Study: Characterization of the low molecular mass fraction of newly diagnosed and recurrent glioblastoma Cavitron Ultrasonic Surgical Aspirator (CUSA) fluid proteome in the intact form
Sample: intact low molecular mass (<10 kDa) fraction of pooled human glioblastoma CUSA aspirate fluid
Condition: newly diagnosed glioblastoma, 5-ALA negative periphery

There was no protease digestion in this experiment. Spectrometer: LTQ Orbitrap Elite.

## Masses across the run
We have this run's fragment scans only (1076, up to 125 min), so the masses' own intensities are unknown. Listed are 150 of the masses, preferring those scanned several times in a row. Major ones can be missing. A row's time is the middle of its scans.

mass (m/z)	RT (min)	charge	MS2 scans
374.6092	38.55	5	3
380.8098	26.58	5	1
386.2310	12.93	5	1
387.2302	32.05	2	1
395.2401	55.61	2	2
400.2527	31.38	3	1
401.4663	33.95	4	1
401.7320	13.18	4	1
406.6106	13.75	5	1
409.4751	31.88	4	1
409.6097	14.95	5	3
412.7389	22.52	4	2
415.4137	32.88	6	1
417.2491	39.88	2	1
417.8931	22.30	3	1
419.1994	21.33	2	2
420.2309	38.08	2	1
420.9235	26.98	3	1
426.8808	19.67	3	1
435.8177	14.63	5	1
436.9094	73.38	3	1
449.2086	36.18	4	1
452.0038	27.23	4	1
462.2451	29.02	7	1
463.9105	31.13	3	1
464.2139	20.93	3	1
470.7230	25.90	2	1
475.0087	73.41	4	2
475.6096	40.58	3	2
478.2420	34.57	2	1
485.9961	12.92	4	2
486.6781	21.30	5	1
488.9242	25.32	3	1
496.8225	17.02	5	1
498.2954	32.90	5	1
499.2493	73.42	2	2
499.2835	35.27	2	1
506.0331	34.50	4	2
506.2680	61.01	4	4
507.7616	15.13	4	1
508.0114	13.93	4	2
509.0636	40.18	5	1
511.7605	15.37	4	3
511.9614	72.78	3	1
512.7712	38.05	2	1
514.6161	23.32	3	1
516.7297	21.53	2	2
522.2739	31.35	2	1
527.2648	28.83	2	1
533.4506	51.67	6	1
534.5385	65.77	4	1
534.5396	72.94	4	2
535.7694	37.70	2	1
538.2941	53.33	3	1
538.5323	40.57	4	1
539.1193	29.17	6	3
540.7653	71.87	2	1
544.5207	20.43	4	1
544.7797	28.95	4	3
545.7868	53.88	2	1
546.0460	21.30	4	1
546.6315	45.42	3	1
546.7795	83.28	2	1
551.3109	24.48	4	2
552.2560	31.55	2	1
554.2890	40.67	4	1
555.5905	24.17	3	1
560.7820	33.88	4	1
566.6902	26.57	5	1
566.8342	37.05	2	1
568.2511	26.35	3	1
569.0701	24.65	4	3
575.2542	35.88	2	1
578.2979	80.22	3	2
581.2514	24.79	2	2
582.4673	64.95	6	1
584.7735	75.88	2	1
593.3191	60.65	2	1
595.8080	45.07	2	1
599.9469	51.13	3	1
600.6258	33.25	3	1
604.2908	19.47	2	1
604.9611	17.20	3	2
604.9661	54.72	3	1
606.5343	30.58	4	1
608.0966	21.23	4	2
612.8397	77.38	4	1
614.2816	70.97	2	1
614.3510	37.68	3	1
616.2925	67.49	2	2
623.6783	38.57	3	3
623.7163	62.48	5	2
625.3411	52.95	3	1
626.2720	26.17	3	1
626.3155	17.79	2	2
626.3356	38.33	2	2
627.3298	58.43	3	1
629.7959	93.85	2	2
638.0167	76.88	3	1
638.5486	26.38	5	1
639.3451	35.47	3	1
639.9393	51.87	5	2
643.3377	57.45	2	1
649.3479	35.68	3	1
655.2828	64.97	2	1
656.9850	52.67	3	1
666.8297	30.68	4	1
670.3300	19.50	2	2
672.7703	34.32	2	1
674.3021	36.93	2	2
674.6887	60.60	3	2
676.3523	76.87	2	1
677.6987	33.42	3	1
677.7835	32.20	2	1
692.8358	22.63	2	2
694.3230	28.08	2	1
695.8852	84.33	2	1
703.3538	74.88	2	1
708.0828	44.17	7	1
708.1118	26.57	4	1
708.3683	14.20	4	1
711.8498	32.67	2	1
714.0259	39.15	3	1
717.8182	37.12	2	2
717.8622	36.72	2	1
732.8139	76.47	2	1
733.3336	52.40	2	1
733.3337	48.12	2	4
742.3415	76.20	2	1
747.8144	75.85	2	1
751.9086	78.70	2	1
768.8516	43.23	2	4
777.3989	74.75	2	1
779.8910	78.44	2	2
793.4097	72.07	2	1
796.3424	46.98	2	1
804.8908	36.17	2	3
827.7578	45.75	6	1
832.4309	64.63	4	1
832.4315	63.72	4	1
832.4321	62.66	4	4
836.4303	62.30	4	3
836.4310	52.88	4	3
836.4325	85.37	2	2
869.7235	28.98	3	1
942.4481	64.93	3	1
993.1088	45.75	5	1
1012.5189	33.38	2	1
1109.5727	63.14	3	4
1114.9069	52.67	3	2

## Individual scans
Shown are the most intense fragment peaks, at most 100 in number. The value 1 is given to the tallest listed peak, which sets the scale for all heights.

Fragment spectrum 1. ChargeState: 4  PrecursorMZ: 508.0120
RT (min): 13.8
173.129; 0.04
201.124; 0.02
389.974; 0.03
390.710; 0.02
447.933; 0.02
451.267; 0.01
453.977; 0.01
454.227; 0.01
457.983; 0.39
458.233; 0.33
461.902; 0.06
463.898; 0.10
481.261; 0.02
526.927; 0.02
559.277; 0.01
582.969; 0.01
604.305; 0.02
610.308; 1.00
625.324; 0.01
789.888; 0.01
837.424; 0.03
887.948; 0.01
Best match: SLPQKSHGRTQDENPVVH
Reliability: 0.90
Alternative assignments: -
From: Myelin basic protein (MBP, P02686)
Matched peaks:
173.129,a2+
201.124,b2+
451.267,y4+
457.983,y16++++
458.233,y16++++ isotope
526.927,b14+++
559.277,b15+++
610.308,y16+++
625.324,b17+++
789.888,b14++
887.948,b16++

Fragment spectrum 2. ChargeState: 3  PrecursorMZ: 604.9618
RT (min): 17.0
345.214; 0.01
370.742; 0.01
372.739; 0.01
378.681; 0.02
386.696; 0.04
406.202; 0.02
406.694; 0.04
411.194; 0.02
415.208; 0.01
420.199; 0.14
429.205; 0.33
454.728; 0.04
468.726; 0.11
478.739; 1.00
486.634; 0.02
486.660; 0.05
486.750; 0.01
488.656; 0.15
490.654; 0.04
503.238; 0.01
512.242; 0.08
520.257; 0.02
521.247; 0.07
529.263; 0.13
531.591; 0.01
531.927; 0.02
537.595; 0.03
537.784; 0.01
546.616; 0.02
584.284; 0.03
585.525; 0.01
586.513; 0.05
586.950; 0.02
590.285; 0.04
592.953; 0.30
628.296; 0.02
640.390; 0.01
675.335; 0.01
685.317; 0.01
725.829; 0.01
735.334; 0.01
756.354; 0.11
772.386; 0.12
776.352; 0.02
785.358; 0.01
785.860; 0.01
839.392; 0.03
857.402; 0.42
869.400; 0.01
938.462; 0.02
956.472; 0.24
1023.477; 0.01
Best match: SPKAEDGATPSPSNETPK
Reliability: 0.90
Alternative assignments: -
From: Myristoylated alanine-rich C-kinase substrate (MARCKS, P29966)
Matched peaks:
345.214,y3+
378.681,b8++
386.696,y7++
420.199,b9-H2O++
429.205,b9++
468.726,b10-H2O++
478.739,y9++
512.242,b11-H2O++
520.257,y10-H2O++
521.247,b11++
529.263,y10++
584.284,y12-H2O++
628.296,b6+
675.335,y6+
685.317,b7+
725.829,b15-H2O++
756.354,b8+
772.386,y7+
776.352,b16-H2O++
785.358,b16++
785.860,b16++ isotope
839.392,b9-H2O+
857.402,b9+
938.462,y9-H2O+
956.472,y9+
1023.477,b11-H2O+

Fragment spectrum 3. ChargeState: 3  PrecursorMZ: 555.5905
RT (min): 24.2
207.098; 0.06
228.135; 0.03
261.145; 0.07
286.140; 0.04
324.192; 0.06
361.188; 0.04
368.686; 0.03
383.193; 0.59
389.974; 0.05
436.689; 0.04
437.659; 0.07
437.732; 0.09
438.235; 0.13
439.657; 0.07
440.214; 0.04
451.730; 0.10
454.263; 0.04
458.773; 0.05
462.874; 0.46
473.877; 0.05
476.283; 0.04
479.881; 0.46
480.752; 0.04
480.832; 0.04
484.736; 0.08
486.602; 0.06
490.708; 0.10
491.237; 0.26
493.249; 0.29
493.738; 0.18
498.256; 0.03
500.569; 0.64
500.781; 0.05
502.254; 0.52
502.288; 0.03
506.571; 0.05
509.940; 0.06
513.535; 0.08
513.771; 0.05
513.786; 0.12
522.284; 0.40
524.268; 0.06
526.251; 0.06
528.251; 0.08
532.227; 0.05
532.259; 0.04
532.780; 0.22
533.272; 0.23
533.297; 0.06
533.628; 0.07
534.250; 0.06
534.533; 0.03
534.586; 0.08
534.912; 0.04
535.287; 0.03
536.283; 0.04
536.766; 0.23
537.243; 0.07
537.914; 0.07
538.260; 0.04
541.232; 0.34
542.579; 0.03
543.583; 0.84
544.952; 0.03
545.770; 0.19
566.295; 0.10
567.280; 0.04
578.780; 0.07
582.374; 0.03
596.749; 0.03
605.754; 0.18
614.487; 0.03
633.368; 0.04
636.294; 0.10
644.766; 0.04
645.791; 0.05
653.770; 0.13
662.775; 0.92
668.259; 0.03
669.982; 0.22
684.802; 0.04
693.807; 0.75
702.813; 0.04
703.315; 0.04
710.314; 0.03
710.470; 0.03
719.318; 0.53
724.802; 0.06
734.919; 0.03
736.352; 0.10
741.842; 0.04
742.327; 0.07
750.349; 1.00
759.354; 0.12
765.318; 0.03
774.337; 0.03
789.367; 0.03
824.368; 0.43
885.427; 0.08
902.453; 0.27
Best match: QVINETSQHHDDLE
Reliability: 0.99
Alternative assignments: -
From: Vimentin (VIM, P08670)
Matched peaks:
228.135,b2+
261.145,y2+
324.192,b3-NH3+
438.235,b4-NH3+
479.881,y12+++
490.708,y8++
532.227,y9-H2O++
541.232,y9++
566.295,b5-H2O+
567.280,b5-NH3+
578.780,b10-H2O++
596.749,y10-H2O++
605.754,y10++
636.294,b11-H2O++
653.770,y11-H2O++
662.775,y11++
693.807,b12-H2O++
702.813,b12++
703.315,b12++ isotope
710.314,y12-H2O++
719.318,y12++
750.349,b13-H2O++
759.354,b13++
765.318,y6+

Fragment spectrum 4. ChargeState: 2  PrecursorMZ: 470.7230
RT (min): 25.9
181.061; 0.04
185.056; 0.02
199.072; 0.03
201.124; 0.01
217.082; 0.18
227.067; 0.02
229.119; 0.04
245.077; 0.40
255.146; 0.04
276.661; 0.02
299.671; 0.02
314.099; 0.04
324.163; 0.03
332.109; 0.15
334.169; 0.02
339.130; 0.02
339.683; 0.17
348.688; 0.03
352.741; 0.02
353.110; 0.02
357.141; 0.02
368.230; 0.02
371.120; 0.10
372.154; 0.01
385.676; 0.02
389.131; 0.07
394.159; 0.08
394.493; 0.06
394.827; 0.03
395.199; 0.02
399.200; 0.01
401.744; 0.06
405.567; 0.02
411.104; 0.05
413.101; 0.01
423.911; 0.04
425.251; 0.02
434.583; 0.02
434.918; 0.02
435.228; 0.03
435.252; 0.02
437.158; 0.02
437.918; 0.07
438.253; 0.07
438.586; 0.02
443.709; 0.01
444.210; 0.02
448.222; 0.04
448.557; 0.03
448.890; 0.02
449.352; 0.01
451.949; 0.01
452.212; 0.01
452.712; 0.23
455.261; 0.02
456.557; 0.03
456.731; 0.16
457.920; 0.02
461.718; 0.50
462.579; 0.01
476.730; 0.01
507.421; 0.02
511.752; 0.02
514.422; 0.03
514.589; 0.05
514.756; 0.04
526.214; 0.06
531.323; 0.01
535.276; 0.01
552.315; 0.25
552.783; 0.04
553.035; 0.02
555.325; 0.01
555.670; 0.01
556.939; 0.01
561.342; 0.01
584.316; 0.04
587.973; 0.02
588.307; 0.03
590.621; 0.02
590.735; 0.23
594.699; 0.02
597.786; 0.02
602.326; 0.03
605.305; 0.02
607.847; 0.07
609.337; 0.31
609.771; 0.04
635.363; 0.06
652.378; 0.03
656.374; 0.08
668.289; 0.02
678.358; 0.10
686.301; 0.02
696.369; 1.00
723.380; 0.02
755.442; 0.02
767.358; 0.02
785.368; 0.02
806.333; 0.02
Best match: DESGPSIVH
Reliability: 0.99
Alternative assignments: -
From: Actin, cytoplasmic 1 (ACTB, P60709) (or a close relative)
Matched peaks:
201.124,int. SI
217.082,a2+
227.067,b2-H2O+
245.077,b2+
255.146,y2+
276.661,y5++
314.099,b3-H2O+
332.109,b3+
339.683,y7-H2O++
348.688,y7++
368.230,y3+
371.120,b4-H2O+
389.131,b4+
455.261,y4+
461.718,parent-H2O++
552.315,y5+
609.337,y6+
668.289,b7-H2O+
678.358,y7-H2O+
686.301,b7+
696.369,y7+
767.358,b8-H2O+
785.368,b8+

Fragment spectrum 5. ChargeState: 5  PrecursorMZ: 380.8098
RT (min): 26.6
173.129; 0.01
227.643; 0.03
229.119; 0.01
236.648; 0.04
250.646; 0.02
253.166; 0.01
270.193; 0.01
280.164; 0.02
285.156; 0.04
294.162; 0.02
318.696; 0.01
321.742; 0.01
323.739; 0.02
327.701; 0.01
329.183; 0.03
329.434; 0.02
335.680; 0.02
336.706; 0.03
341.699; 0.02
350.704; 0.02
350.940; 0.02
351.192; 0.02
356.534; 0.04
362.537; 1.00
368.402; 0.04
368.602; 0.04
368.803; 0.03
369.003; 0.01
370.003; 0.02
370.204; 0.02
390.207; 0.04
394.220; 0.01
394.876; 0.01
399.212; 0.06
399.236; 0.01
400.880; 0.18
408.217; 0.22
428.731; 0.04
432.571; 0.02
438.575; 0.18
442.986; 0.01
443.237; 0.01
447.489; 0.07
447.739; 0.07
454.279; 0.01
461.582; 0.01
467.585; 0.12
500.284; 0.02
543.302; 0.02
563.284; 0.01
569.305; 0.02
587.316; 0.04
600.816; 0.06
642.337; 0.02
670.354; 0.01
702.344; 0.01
Best match: IRETSLDTKSVSEGHLK
Reliability: 0.99
Alternative assignments: -
From: Glial fibrillary acidic protein (GFAP, P14136)
Matched peaks:
227.643,y4++
229.119,int. LD
250.646,b4++
253.166,b2-NH3+
270.193,b2+
285.156,b5-H2O++
294.162,b5++
335.680,y6++
341.699,b6-H2O++
350.704,b6++
362.537,y10+++
399.212,b7-H2O++
399.236,b3+
400.880,y11+++
408.217,b7++
428.731,y8++
438.575,y12+++
454.279,y4+
467.585,y13+++
500.284,b4+
543.302,y10++
569.305,b5-H2O+
587.316,b5+
600.816,y11++
670.354,y6+

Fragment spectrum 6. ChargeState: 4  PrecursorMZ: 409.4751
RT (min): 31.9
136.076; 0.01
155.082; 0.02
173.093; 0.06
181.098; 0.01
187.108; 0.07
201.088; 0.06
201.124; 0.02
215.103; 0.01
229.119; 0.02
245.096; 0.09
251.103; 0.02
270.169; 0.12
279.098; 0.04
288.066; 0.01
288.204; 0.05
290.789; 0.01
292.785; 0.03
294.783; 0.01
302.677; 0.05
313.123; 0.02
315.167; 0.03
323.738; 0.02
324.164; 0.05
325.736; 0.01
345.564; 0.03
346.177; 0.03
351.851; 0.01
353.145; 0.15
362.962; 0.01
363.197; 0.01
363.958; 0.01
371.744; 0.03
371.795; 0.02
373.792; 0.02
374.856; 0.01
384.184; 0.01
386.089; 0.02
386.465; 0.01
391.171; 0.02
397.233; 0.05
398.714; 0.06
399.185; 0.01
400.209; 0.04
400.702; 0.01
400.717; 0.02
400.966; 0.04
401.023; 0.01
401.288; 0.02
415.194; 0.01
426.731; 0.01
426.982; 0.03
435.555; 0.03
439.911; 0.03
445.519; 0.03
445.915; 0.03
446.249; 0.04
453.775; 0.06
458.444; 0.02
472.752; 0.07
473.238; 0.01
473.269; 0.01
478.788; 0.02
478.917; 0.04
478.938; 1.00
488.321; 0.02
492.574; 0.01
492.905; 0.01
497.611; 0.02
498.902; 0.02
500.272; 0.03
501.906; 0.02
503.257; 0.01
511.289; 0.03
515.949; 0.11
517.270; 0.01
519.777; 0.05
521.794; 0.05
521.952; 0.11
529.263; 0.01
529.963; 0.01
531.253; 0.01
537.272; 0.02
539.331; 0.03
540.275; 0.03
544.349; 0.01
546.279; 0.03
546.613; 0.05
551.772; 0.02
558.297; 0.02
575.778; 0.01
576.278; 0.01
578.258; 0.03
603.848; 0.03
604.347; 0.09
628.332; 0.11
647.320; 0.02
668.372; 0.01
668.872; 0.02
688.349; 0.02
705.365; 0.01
Best match: AEVEGKDLPEHAVLK
Reliability: 0.98
Alternative assignments: -
From: Heterogeneous nuclear ribonucleoprotein U (HNRNPU, Q00839)
Matched peaks:
173.093,a2+
201.088,b2+
315.167,int. EGK
397.233,y7++
445.915,y12+++
446.249,y12+++ isotope
453.775,y8++
478.938,y13+++
511.289,y9++
521.952,y14+++
603.848,y11++
668.372,y12++
668.872,y12++ isotope
688.349,b13++

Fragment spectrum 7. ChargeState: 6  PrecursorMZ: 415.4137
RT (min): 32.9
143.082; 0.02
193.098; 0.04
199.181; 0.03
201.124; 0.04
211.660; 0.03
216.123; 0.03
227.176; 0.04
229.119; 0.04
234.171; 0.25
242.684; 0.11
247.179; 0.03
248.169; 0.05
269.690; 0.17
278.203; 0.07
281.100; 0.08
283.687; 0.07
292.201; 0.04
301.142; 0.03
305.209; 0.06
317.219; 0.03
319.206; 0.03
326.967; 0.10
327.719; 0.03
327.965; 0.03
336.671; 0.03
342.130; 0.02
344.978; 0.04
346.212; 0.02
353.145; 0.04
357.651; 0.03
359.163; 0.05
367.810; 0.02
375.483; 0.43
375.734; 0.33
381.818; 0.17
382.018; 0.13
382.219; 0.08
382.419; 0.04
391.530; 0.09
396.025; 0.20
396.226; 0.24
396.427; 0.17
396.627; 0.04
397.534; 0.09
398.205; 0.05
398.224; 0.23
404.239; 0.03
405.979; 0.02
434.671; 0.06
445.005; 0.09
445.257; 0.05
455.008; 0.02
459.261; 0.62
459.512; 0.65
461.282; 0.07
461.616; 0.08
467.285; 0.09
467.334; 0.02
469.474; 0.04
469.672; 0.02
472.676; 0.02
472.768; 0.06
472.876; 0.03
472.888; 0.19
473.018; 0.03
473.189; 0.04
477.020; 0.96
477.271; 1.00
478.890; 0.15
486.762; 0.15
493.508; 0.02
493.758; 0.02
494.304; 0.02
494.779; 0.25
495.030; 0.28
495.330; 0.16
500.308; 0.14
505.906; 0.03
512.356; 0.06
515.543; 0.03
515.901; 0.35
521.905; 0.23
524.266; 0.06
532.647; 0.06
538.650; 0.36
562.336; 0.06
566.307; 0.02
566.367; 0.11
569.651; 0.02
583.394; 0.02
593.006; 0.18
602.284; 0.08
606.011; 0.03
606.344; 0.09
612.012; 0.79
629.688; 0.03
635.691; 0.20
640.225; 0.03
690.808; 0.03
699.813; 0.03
Best match: KKALAAAGYDVEKNNSRIKLGLK
Reliability: 0.45
Alternative assignments: KKALAAAGYDVEKNNSRIKLGIK 0.45
I/L variants: identical fragment masses.
From: Histone H1.4 (H1-4, P10412) (or a close relative)
Matched peaks under the best match:
248.169,b5-NH3++
283.687,b6-NH3++
292.201,b6++
317.219,y3+
319.206,b7-NH3++
327.719,b7++
467.285,y12+++
486.762,b10-NH3++
495.330,b5-NH3+
500.308,y13+++
512.356,b5+
538.650,y14+++
566.367,b6-NH3+
583.394,b6+
593.006,y15+++
612.012,y16+++
635.691,y17+++

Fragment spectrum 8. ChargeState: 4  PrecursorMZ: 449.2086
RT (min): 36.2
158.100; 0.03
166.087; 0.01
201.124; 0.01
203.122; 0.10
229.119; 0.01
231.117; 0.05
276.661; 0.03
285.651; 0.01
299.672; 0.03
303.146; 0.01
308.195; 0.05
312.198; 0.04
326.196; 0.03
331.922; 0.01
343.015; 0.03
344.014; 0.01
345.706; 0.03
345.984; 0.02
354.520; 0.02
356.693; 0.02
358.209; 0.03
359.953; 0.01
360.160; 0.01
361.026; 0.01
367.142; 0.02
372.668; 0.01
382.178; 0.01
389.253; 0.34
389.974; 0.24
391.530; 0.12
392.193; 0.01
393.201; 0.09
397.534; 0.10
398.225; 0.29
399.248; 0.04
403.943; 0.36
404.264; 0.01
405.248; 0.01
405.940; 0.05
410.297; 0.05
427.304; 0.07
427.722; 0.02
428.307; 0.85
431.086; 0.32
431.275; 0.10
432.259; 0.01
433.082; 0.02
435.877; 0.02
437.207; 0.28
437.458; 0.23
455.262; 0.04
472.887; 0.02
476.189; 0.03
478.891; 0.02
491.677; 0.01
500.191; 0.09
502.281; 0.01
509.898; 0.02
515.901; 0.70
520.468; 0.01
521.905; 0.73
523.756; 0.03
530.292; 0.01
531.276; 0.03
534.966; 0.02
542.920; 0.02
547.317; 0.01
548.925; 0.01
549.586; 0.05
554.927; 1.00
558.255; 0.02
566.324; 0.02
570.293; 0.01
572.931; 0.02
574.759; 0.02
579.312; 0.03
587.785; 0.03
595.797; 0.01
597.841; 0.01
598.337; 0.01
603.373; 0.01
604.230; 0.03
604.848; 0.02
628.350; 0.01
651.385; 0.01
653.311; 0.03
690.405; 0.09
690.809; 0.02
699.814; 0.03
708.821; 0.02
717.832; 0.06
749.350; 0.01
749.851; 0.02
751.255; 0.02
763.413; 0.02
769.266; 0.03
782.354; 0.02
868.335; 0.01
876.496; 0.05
Best match: MVEEDEHEPKFEKF
Reliability: 0.99
Alternative assignments: -
From: Spectrin alpha chain, erythrocytic 1 (SPTA1, P02549)
Matched peaks:
166.087,y1+
203.122,a2+
231.117,b2+
285.651,y4++
354.520,y8+++
360.160,b3+
397.534,y9+++
398.225,y6++
435.877,y10+++
478.891,y11+++
500.191,b8++
521.905,y12+++
531.276,y8++
554.927,y13+++
570.293,y4+
595.797,y9++
604.230,b5+
653.311,y10++
708.821,y11-H2O++
717.832,y11++
782.354,y12++

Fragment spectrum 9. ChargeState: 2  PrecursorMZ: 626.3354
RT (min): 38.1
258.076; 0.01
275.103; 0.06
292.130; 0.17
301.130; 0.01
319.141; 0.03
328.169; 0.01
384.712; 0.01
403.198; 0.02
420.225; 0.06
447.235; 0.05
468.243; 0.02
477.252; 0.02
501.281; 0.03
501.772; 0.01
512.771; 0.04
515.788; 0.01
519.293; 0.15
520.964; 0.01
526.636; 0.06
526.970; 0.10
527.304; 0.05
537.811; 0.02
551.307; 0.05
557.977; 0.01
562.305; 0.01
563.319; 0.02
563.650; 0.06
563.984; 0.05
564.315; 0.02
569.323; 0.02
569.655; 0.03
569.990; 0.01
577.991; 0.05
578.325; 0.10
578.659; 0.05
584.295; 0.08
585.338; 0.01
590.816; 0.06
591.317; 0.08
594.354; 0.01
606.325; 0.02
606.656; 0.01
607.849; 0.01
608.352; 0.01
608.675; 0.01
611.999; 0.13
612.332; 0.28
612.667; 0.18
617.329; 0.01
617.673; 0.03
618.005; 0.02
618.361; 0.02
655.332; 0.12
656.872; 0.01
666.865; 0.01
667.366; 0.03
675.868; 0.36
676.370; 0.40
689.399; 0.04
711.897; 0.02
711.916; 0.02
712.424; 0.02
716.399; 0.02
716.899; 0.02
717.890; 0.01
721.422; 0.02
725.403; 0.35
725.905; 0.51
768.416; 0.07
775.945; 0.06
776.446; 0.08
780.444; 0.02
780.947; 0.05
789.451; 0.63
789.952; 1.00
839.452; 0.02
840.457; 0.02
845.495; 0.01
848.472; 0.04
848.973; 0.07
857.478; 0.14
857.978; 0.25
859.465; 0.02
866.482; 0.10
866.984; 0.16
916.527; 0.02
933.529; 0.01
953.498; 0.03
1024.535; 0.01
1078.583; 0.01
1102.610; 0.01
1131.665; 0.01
Best match: AGVANALAHKYH
Reliability: 0.90
Alternative assignments: -
From: Hemoglobin subunit beta (HBB, P68871) (or a close relative)
Matched peaks:
301.130,y2-H2O+
319.141,y2+
384.712,y6++
447.235,y3+
477.252,y8++
512.771,y9++
562.305,y10++
584.295,y4+
590.816,y11++
591.317,y11++ isotope
617.329,parent-H2O++
655.332,y5+
768.416,y6+
839.452,y7+
840.457,y7+ isotope
933.529,b10+
953.498,y8+
1024.535,y9+
1078.583,b11-H2O+

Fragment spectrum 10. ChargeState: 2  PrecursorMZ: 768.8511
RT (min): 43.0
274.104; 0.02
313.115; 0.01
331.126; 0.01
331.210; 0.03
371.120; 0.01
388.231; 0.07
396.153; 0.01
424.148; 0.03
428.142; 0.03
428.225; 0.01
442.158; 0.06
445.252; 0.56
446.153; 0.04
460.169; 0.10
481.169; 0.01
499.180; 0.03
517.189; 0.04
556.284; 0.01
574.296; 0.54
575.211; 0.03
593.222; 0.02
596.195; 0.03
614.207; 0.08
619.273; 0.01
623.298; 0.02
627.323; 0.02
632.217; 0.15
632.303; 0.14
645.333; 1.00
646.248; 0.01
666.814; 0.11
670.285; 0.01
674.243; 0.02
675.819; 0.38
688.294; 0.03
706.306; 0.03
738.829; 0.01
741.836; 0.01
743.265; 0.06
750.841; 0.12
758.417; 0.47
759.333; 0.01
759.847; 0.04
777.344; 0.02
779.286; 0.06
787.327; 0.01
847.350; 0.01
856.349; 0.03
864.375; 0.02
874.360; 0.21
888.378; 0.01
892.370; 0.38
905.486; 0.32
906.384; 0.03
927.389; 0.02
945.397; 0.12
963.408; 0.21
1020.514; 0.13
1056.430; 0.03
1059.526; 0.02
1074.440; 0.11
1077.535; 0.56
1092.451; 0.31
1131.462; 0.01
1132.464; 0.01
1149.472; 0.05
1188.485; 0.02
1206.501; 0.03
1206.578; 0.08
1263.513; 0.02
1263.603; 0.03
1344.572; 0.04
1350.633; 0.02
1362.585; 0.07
Best match: ADSGEGDFLAEGGGVR
Reliability: 0.99
Alternative assignments: -
From: Fibrinogen alpha chain (FGA, P02671)
Matched peaks:
274.104,b3+
313.115,b4-H2O+
331.126,b4+
331.210,y3+
388.231,y4+
428.225,y5-NH3+
442.158,b5-H2O+
445.252,y5+
460.169,b5+
499.180,b6-H2O+
517.189,b6+
556.284,y6-H2O+
574.296,y6+
614.207,b7-H2O+
623.298,y13-H2O++
627.323,y7-H2O+
632.217,b7+
632.303,y13++
645.333,y7+
666.814,y14-H2O++
675.819,y14++
758.417,y8+
759.847,parent-H2O++
779.286,b8+
864.375,a9+
874.360,b9-H2O+
892.370,b9+
905.486,y9+
945.397,b10-H2O+
963.408,b10+
1020.514,y10+
1059.526,y11-H2O+
1074.440,b11-H2O+
1077.535,y11+
1092.451,b11+
1131.462,b12-H2O+
1132.464,b12-H2O+ isotope
1149.472,b12+
1188.485,b13-H2O+
1206.501,b13+
1206.578,y12+
1263.513,b14+
1263.603,y13+
1344.572,b15-H2O+
1350.633,y14+
1362.585,b15+

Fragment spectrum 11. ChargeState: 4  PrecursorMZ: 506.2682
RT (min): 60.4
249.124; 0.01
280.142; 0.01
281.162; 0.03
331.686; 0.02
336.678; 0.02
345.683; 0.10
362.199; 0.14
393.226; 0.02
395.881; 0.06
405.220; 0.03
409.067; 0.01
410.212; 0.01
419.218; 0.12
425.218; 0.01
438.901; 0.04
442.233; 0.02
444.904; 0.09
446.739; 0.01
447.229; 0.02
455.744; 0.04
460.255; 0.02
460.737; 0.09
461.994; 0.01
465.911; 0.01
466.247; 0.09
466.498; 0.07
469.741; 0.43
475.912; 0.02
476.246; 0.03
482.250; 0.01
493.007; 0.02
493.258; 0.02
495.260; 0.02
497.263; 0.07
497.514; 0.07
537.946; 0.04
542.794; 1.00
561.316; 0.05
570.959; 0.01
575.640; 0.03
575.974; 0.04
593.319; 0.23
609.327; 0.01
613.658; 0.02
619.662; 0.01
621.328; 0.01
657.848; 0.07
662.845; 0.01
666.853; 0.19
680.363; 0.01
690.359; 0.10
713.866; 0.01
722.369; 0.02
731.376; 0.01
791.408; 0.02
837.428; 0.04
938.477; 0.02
Best match: AAHLPAEFTPAVHASLDKF
Reliability: 0.99
Alternative assignments: -
From: Hemoglobin subunit alpha (HBA1, P69905) (or a close relative)
Matched peaks:
249.124,int. FT
280.142,b3+
281.162,b6++
336.678,b7-H2O++
345.683,b7++
362.199,y10+++
393.226,b4+
395.881,y11+++
410.212,b8-H2O++
419.218,b8++
444.904,y12+++
460.737,b9-H2O++
469.741,b9++
542.794,y10++
561.316,b6+
593.319,y11++
609.327,y5+
619.662,b18+++
657.848,y12-H2O++
662.845,b13-H2O++
666.853,y12++
680.363,y6+
690.359,b7+
722.369,y13-H2O++
731.376,y13++
837.428,b8+
938.477,b9+

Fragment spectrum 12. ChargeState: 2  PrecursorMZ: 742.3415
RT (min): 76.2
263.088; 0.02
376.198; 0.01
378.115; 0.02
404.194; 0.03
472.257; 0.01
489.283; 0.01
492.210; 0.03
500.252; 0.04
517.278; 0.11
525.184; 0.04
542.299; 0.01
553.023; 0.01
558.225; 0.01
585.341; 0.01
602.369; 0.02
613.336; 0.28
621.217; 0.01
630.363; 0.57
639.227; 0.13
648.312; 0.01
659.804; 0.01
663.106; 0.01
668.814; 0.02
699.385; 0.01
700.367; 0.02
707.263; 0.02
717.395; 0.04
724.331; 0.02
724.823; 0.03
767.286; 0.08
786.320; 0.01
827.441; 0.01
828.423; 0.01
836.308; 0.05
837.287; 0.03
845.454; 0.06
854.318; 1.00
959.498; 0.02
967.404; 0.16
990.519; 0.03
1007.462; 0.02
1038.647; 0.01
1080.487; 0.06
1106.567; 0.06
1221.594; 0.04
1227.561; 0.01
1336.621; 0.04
Best match: AANFLLSQNFDDE
Reliability: 0.99
Alternative assignments: -
From: UV excision repair protein RAD23 homolog A (RAD23A, P54725)
Matched peaks:
263.088,y2+
376.198,a4+
378.115,y3+
404.194,b4+
489.283,a5+
500.252,b5-NH3+
517.278,b5+
525.184,y4+
602.369,a6+
613.336,b6-NH3+
621.217,y5-H2O+
630.363,b6+
639.227,y5+
699.385,b7-H2O+
700.367,b7-NH3+
717.395,b7+
767.286,y6+
827.441,b8-H2O+
828.423,b8-NH3+
836.308,y7-H2O+
837.287,y7-NH3+
845.454,b8+
854.318,y7+
959.498,b9+
967.404,y8+
1080.487,y9+
1106.567,b10+
1221.594,b11+
1227.561,y10+
1336.621,b12+

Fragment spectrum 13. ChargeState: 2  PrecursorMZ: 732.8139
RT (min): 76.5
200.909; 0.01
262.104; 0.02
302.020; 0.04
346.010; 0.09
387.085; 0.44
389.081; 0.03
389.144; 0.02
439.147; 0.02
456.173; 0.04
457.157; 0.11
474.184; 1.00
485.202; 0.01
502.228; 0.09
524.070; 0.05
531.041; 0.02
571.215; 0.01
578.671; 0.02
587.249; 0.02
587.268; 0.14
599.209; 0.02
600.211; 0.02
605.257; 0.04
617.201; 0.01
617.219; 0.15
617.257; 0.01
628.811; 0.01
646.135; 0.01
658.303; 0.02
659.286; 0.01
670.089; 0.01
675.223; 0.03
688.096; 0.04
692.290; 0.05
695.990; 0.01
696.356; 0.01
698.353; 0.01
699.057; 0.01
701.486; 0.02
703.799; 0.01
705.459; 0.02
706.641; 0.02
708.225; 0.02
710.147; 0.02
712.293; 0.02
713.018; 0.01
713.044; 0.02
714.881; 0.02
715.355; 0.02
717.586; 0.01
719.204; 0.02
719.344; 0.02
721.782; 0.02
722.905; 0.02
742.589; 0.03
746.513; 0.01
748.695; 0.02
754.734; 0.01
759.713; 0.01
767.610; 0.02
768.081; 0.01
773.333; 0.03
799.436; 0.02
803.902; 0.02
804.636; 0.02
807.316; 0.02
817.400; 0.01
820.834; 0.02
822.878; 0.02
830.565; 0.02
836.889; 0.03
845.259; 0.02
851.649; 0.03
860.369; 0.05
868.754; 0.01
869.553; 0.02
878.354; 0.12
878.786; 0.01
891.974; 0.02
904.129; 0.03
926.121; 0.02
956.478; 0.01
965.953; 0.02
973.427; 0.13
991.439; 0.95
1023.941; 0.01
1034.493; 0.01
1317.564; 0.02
Best match: DGGFDLSDALPDNE
Reliability: 0.99
Alternative assignments: -
From: CD99 antigen (CD99, P14209)
Matched peaks:
262.104,y2+
456.173,y4-H2O+
457.157,y4-NH3+
474.184,y4+
587.249,b6-H2O+
587.268,y5+
605.257,b6+
658.303,y6+
692.290,b7+
773.333,y7+
807.316,b8+
860.369,y8+
878.354,b9+
973.427,b10-H2O+
991.439,b10+
1317.564,b13+

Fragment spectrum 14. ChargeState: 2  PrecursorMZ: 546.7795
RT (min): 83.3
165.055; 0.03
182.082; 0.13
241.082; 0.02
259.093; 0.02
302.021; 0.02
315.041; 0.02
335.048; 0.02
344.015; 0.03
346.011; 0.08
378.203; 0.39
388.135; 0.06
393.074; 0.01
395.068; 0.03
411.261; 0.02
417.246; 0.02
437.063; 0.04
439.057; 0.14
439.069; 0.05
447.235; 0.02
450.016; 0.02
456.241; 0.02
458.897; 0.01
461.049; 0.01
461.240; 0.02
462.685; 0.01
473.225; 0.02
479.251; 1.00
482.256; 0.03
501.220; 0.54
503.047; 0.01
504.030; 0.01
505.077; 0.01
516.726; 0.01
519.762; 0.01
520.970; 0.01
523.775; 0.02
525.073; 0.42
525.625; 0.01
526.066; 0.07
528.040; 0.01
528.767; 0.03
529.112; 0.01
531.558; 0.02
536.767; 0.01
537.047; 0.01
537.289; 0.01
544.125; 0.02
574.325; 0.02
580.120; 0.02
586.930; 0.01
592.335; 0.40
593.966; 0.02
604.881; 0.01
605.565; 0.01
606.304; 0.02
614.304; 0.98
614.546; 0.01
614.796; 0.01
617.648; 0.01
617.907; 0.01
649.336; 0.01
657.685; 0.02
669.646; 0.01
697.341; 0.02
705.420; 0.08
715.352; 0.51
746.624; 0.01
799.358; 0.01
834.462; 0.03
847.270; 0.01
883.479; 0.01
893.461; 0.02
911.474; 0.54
Best match: (ac)-SEEIITPVY
Reliability: 0.99
Alternative assignments: -
From: Calpain-1 catalytic subunit (CAPN1, P07384)
Matched peaks:
182.082,y1+
241.082,b2-H2O+
259.093,b2+
378.203,y3+
388.135,b3+
411.261,int. ITPV
461.240,y4-H2O+
473.225,a4+
479.251,y4+
501.220,b4+
574.325,y5-H2O+
592.335,y5+
614.304,b5+
697.341,b6-H2O+
705.420,y6+
715.352,b6+
834.462,y7+
883.479,a8+
893.461,b8-H2O+
911.474,b8+

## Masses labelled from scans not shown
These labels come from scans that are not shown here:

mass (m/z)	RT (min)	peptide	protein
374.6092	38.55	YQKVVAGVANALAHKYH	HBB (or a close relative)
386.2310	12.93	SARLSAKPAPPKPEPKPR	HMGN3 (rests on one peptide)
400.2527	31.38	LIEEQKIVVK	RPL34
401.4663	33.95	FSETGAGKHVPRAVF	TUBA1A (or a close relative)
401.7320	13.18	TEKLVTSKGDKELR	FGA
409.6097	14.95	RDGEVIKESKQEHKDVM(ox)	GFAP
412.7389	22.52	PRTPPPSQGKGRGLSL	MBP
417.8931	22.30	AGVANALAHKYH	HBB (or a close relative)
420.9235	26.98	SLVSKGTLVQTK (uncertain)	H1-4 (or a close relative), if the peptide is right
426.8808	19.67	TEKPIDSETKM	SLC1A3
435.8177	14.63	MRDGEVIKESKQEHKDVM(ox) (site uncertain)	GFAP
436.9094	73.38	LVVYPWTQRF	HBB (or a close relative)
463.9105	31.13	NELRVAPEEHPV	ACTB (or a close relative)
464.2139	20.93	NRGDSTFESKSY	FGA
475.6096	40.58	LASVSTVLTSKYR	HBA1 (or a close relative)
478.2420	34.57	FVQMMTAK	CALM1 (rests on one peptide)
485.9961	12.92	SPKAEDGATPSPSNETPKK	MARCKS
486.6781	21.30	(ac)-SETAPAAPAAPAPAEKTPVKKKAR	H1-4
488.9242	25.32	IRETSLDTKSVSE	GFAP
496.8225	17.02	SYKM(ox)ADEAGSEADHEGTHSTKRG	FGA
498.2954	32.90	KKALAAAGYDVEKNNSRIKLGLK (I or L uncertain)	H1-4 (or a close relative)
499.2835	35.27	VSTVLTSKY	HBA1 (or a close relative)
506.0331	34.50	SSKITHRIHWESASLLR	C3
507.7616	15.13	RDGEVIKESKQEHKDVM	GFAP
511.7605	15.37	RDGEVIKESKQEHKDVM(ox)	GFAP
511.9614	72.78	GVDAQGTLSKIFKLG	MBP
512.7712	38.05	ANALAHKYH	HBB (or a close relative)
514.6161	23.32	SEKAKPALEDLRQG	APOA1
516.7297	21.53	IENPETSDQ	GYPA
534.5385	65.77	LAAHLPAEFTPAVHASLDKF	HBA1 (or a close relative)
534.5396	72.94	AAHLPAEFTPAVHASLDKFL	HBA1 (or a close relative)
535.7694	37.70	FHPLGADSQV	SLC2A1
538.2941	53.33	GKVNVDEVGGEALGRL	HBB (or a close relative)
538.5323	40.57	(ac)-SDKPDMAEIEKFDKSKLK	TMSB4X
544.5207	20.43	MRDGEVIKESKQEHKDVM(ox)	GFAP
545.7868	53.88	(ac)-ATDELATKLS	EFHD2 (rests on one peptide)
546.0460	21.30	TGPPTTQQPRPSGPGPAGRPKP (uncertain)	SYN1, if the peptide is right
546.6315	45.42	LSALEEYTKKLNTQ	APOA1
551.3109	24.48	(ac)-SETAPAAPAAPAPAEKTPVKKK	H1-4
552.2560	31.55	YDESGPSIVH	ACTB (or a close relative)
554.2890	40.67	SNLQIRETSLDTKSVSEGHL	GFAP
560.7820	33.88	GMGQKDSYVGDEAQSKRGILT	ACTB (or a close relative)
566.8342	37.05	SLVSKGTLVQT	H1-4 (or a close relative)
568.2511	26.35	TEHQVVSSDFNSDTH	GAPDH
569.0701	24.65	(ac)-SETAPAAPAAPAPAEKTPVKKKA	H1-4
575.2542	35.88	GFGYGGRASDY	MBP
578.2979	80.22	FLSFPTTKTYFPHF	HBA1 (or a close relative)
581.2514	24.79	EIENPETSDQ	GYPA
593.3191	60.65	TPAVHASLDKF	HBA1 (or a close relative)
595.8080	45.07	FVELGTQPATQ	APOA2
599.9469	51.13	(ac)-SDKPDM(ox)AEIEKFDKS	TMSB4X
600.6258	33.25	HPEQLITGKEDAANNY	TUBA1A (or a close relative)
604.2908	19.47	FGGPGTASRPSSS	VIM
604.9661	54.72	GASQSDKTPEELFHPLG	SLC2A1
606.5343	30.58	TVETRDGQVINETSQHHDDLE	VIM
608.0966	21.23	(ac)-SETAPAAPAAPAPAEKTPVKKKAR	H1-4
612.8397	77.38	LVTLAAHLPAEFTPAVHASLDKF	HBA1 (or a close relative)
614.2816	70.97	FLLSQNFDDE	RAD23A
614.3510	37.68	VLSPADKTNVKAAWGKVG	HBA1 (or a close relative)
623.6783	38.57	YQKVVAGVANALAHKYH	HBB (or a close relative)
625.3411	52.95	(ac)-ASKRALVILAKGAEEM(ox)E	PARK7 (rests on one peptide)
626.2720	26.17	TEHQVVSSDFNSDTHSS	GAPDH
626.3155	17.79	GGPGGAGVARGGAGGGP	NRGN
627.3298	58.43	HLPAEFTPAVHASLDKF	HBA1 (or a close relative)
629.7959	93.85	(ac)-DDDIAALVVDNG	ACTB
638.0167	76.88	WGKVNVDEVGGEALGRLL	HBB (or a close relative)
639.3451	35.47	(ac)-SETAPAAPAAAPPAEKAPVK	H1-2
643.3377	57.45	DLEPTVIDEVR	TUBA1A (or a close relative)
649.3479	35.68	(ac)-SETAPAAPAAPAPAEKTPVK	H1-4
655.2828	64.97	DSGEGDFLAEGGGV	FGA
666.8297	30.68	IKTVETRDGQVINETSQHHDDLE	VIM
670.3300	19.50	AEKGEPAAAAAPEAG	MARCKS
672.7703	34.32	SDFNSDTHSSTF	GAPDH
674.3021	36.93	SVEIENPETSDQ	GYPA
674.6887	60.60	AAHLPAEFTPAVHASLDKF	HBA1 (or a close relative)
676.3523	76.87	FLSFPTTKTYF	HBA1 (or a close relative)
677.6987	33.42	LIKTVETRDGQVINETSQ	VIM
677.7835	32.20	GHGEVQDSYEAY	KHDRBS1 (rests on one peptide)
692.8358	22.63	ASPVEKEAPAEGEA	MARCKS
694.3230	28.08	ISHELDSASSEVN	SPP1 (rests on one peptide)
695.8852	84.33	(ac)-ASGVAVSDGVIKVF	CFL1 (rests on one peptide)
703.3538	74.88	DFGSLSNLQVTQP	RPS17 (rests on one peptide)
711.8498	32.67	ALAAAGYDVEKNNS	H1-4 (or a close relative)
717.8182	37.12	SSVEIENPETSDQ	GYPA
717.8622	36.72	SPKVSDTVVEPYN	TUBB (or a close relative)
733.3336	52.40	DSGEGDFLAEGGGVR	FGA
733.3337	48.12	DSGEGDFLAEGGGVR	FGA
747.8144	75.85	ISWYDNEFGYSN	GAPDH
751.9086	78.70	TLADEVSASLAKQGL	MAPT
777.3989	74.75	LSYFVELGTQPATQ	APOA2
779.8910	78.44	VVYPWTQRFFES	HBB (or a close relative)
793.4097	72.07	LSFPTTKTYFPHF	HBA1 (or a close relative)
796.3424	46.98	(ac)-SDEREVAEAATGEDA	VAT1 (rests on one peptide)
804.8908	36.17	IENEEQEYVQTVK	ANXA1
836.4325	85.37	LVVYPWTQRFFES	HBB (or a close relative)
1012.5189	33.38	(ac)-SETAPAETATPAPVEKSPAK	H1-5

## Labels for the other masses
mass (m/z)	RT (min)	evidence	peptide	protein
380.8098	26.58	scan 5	IRETSLDTKSVSEGHLK	GFAP
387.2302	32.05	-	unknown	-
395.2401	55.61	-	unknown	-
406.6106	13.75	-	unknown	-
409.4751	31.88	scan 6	AEVEGKDLPEHAVLK	HNRNPU
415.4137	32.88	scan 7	KKALAAAGYDVEKNNSRIKLGLK (I or L uncertain)	H1-4 (or a close relative)
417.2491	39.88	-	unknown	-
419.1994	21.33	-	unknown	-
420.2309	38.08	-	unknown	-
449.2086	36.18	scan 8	MVEEDEHEPKFEKF	SPTA1
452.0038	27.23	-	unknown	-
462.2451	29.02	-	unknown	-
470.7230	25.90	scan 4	DESGPSIVH	ACTB (or a close relative)
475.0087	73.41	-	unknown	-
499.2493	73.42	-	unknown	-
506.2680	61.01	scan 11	AAHLPAEFTPAVHASLDKF	HBA1 (or a close relative)
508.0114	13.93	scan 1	SLPQKSHGRTQDENPVVH	MBP
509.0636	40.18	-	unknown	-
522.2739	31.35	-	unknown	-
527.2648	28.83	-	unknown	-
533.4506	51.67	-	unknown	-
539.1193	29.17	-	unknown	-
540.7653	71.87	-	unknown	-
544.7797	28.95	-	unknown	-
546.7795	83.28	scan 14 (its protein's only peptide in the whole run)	(ac)-SEEIITPVY	CAPN1 (rests on one peptide)
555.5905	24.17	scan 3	QVINETSQHHDDLE	VIM
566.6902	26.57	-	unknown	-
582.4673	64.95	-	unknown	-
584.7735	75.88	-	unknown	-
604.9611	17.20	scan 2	SPKAEDGATPSPSNETPK	MARCKS
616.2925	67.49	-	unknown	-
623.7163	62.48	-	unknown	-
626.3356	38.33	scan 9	AGVANALAHKYH	HBB (or a close relative)
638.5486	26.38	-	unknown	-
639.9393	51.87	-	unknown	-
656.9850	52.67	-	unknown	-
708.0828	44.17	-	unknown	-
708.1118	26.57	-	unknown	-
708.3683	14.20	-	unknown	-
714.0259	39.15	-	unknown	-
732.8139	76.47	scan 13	DGGFDLSDALPDNE	CD99
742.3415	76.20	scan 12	AANFLLSQNFDDE	RAD23A
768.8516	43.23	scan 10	ADSGEGDFLAEGGGVR	FGA
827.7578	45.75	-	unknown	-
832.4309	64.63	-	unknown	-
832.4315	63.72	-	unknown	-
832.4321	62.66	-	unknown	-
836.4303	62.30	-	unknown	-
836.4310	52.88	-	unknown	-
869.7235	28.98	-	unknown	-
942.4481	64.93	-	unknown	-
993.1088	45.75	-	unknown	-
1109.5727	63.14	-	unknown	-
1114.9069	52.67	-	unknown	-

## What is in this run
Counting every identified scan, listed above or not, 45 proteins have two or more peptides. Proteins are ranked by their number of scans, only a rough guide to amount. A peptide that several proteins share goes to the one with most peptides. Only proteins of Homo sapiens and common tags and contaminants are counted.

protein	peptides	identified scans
Hemoglobin subunit beta (HBB, P68871)	29	328
Myelin basic protein (MBP, P02686)	54	68
Hemoglobin subunit alpha (HBA1, P69905)	40	58
Histone H1.4 (H1-4, P10412)	34	40
Glial fibrillary acidic protein (GFAP, P14136)	19	35
Fibrinogen alpha chain (FGA, P02671)	19	30
Tubulin alpha-1A chain (TUBA1A, Q71U36) (or a close relative)	20	23
Actin, cytoplasmic 1 (ACTB, P60709)	17	18
Thymosin beta-4 (TMSB4X, P62328)	11	16
Vimentin (VIM, P08670)	14	15
Myristoylated alanine-rich C-kinase substrate (MARCKS, P29966)	8	13
Glycophorin-A (GYPA, P02724)	5	9
Glyceraldehyde-3-phosphate dehydrogenase (GAPDH, P04406)	8	8
Tubulin beta chain (TUBB, P07437) (or a close relative)	7	7
Dihydropyrimidinase-related protein 2 (DPYSL2, Q16555)	5	6
Neurogranin (NRGN, Q92686)	5	6
Histone H1.5 (H1-5, P16401)	4	5
Spectrin alpha chain, erythrocytic 1 (SPTA1, P02549)	4	4
Apolipoprotein A-I (APOA1, P02647)	4	4
Solute carrier family 2, facilitated glucose transporter member 1 (SLC2A1, P11166)	3	4
Histone H1.2 (H1-2, P16403)	3	4
Non-histone chromosomal protein HMG-17 (HMGN2, P05204)	2	4
CD99 antigen (CD99, P14209)	3	3
Fibrinogen beta chain (FGB, P02675)	3	3
Aquaporin-4 (AQP4, P55087)	3	3
Ankyrin-1 (ANK1, P16157)	3	3
Excitatory amino acid transporter 1 (SLC1A3, P43003)	3	3
Complement C3 (C3, P01024)	2	3
Apolipoprotein A-II (APOA2, P02652)	2	2
Heterogeneous nuclear ribonucleoprotein U (HNRNPU, Q00839)	2	2
Microtubule-associated protein tau (MAPT, P10636)	2	2
Prothrombin (F2, P00734)	2	2
Band 3 anion transport protein (SLC4A1, P02730)	2	2
Spectrin beta chain, erythrocytic (SPTB, P11277)	2	2
UV excision repair protein RAD23 homolog A (RAD23A, P54725)	2	2
Synapsin-1 (SYN1, P17600)	2	2
Apolipoprotein C-III (APOC3, P02656)	2	2
Flavin reductase (NADPH) (BLVRB, P30043)	2	2
Neuromodulin (GAP43, P17677)	2	2
Transthyretin (TTR, P02766)	2	2
Annexin A1 (ANXA1, P04083)	2	2
Microtubule-associated protein 4 (MAP4, P27816)	2	2
Protein NDRG2 (NDRG2, Q9UN36)	2	2
Stathmin (STMN1, P16949)	2	2
Large ribosomal subunit protein eL34 (RPL34, P49207)	2	2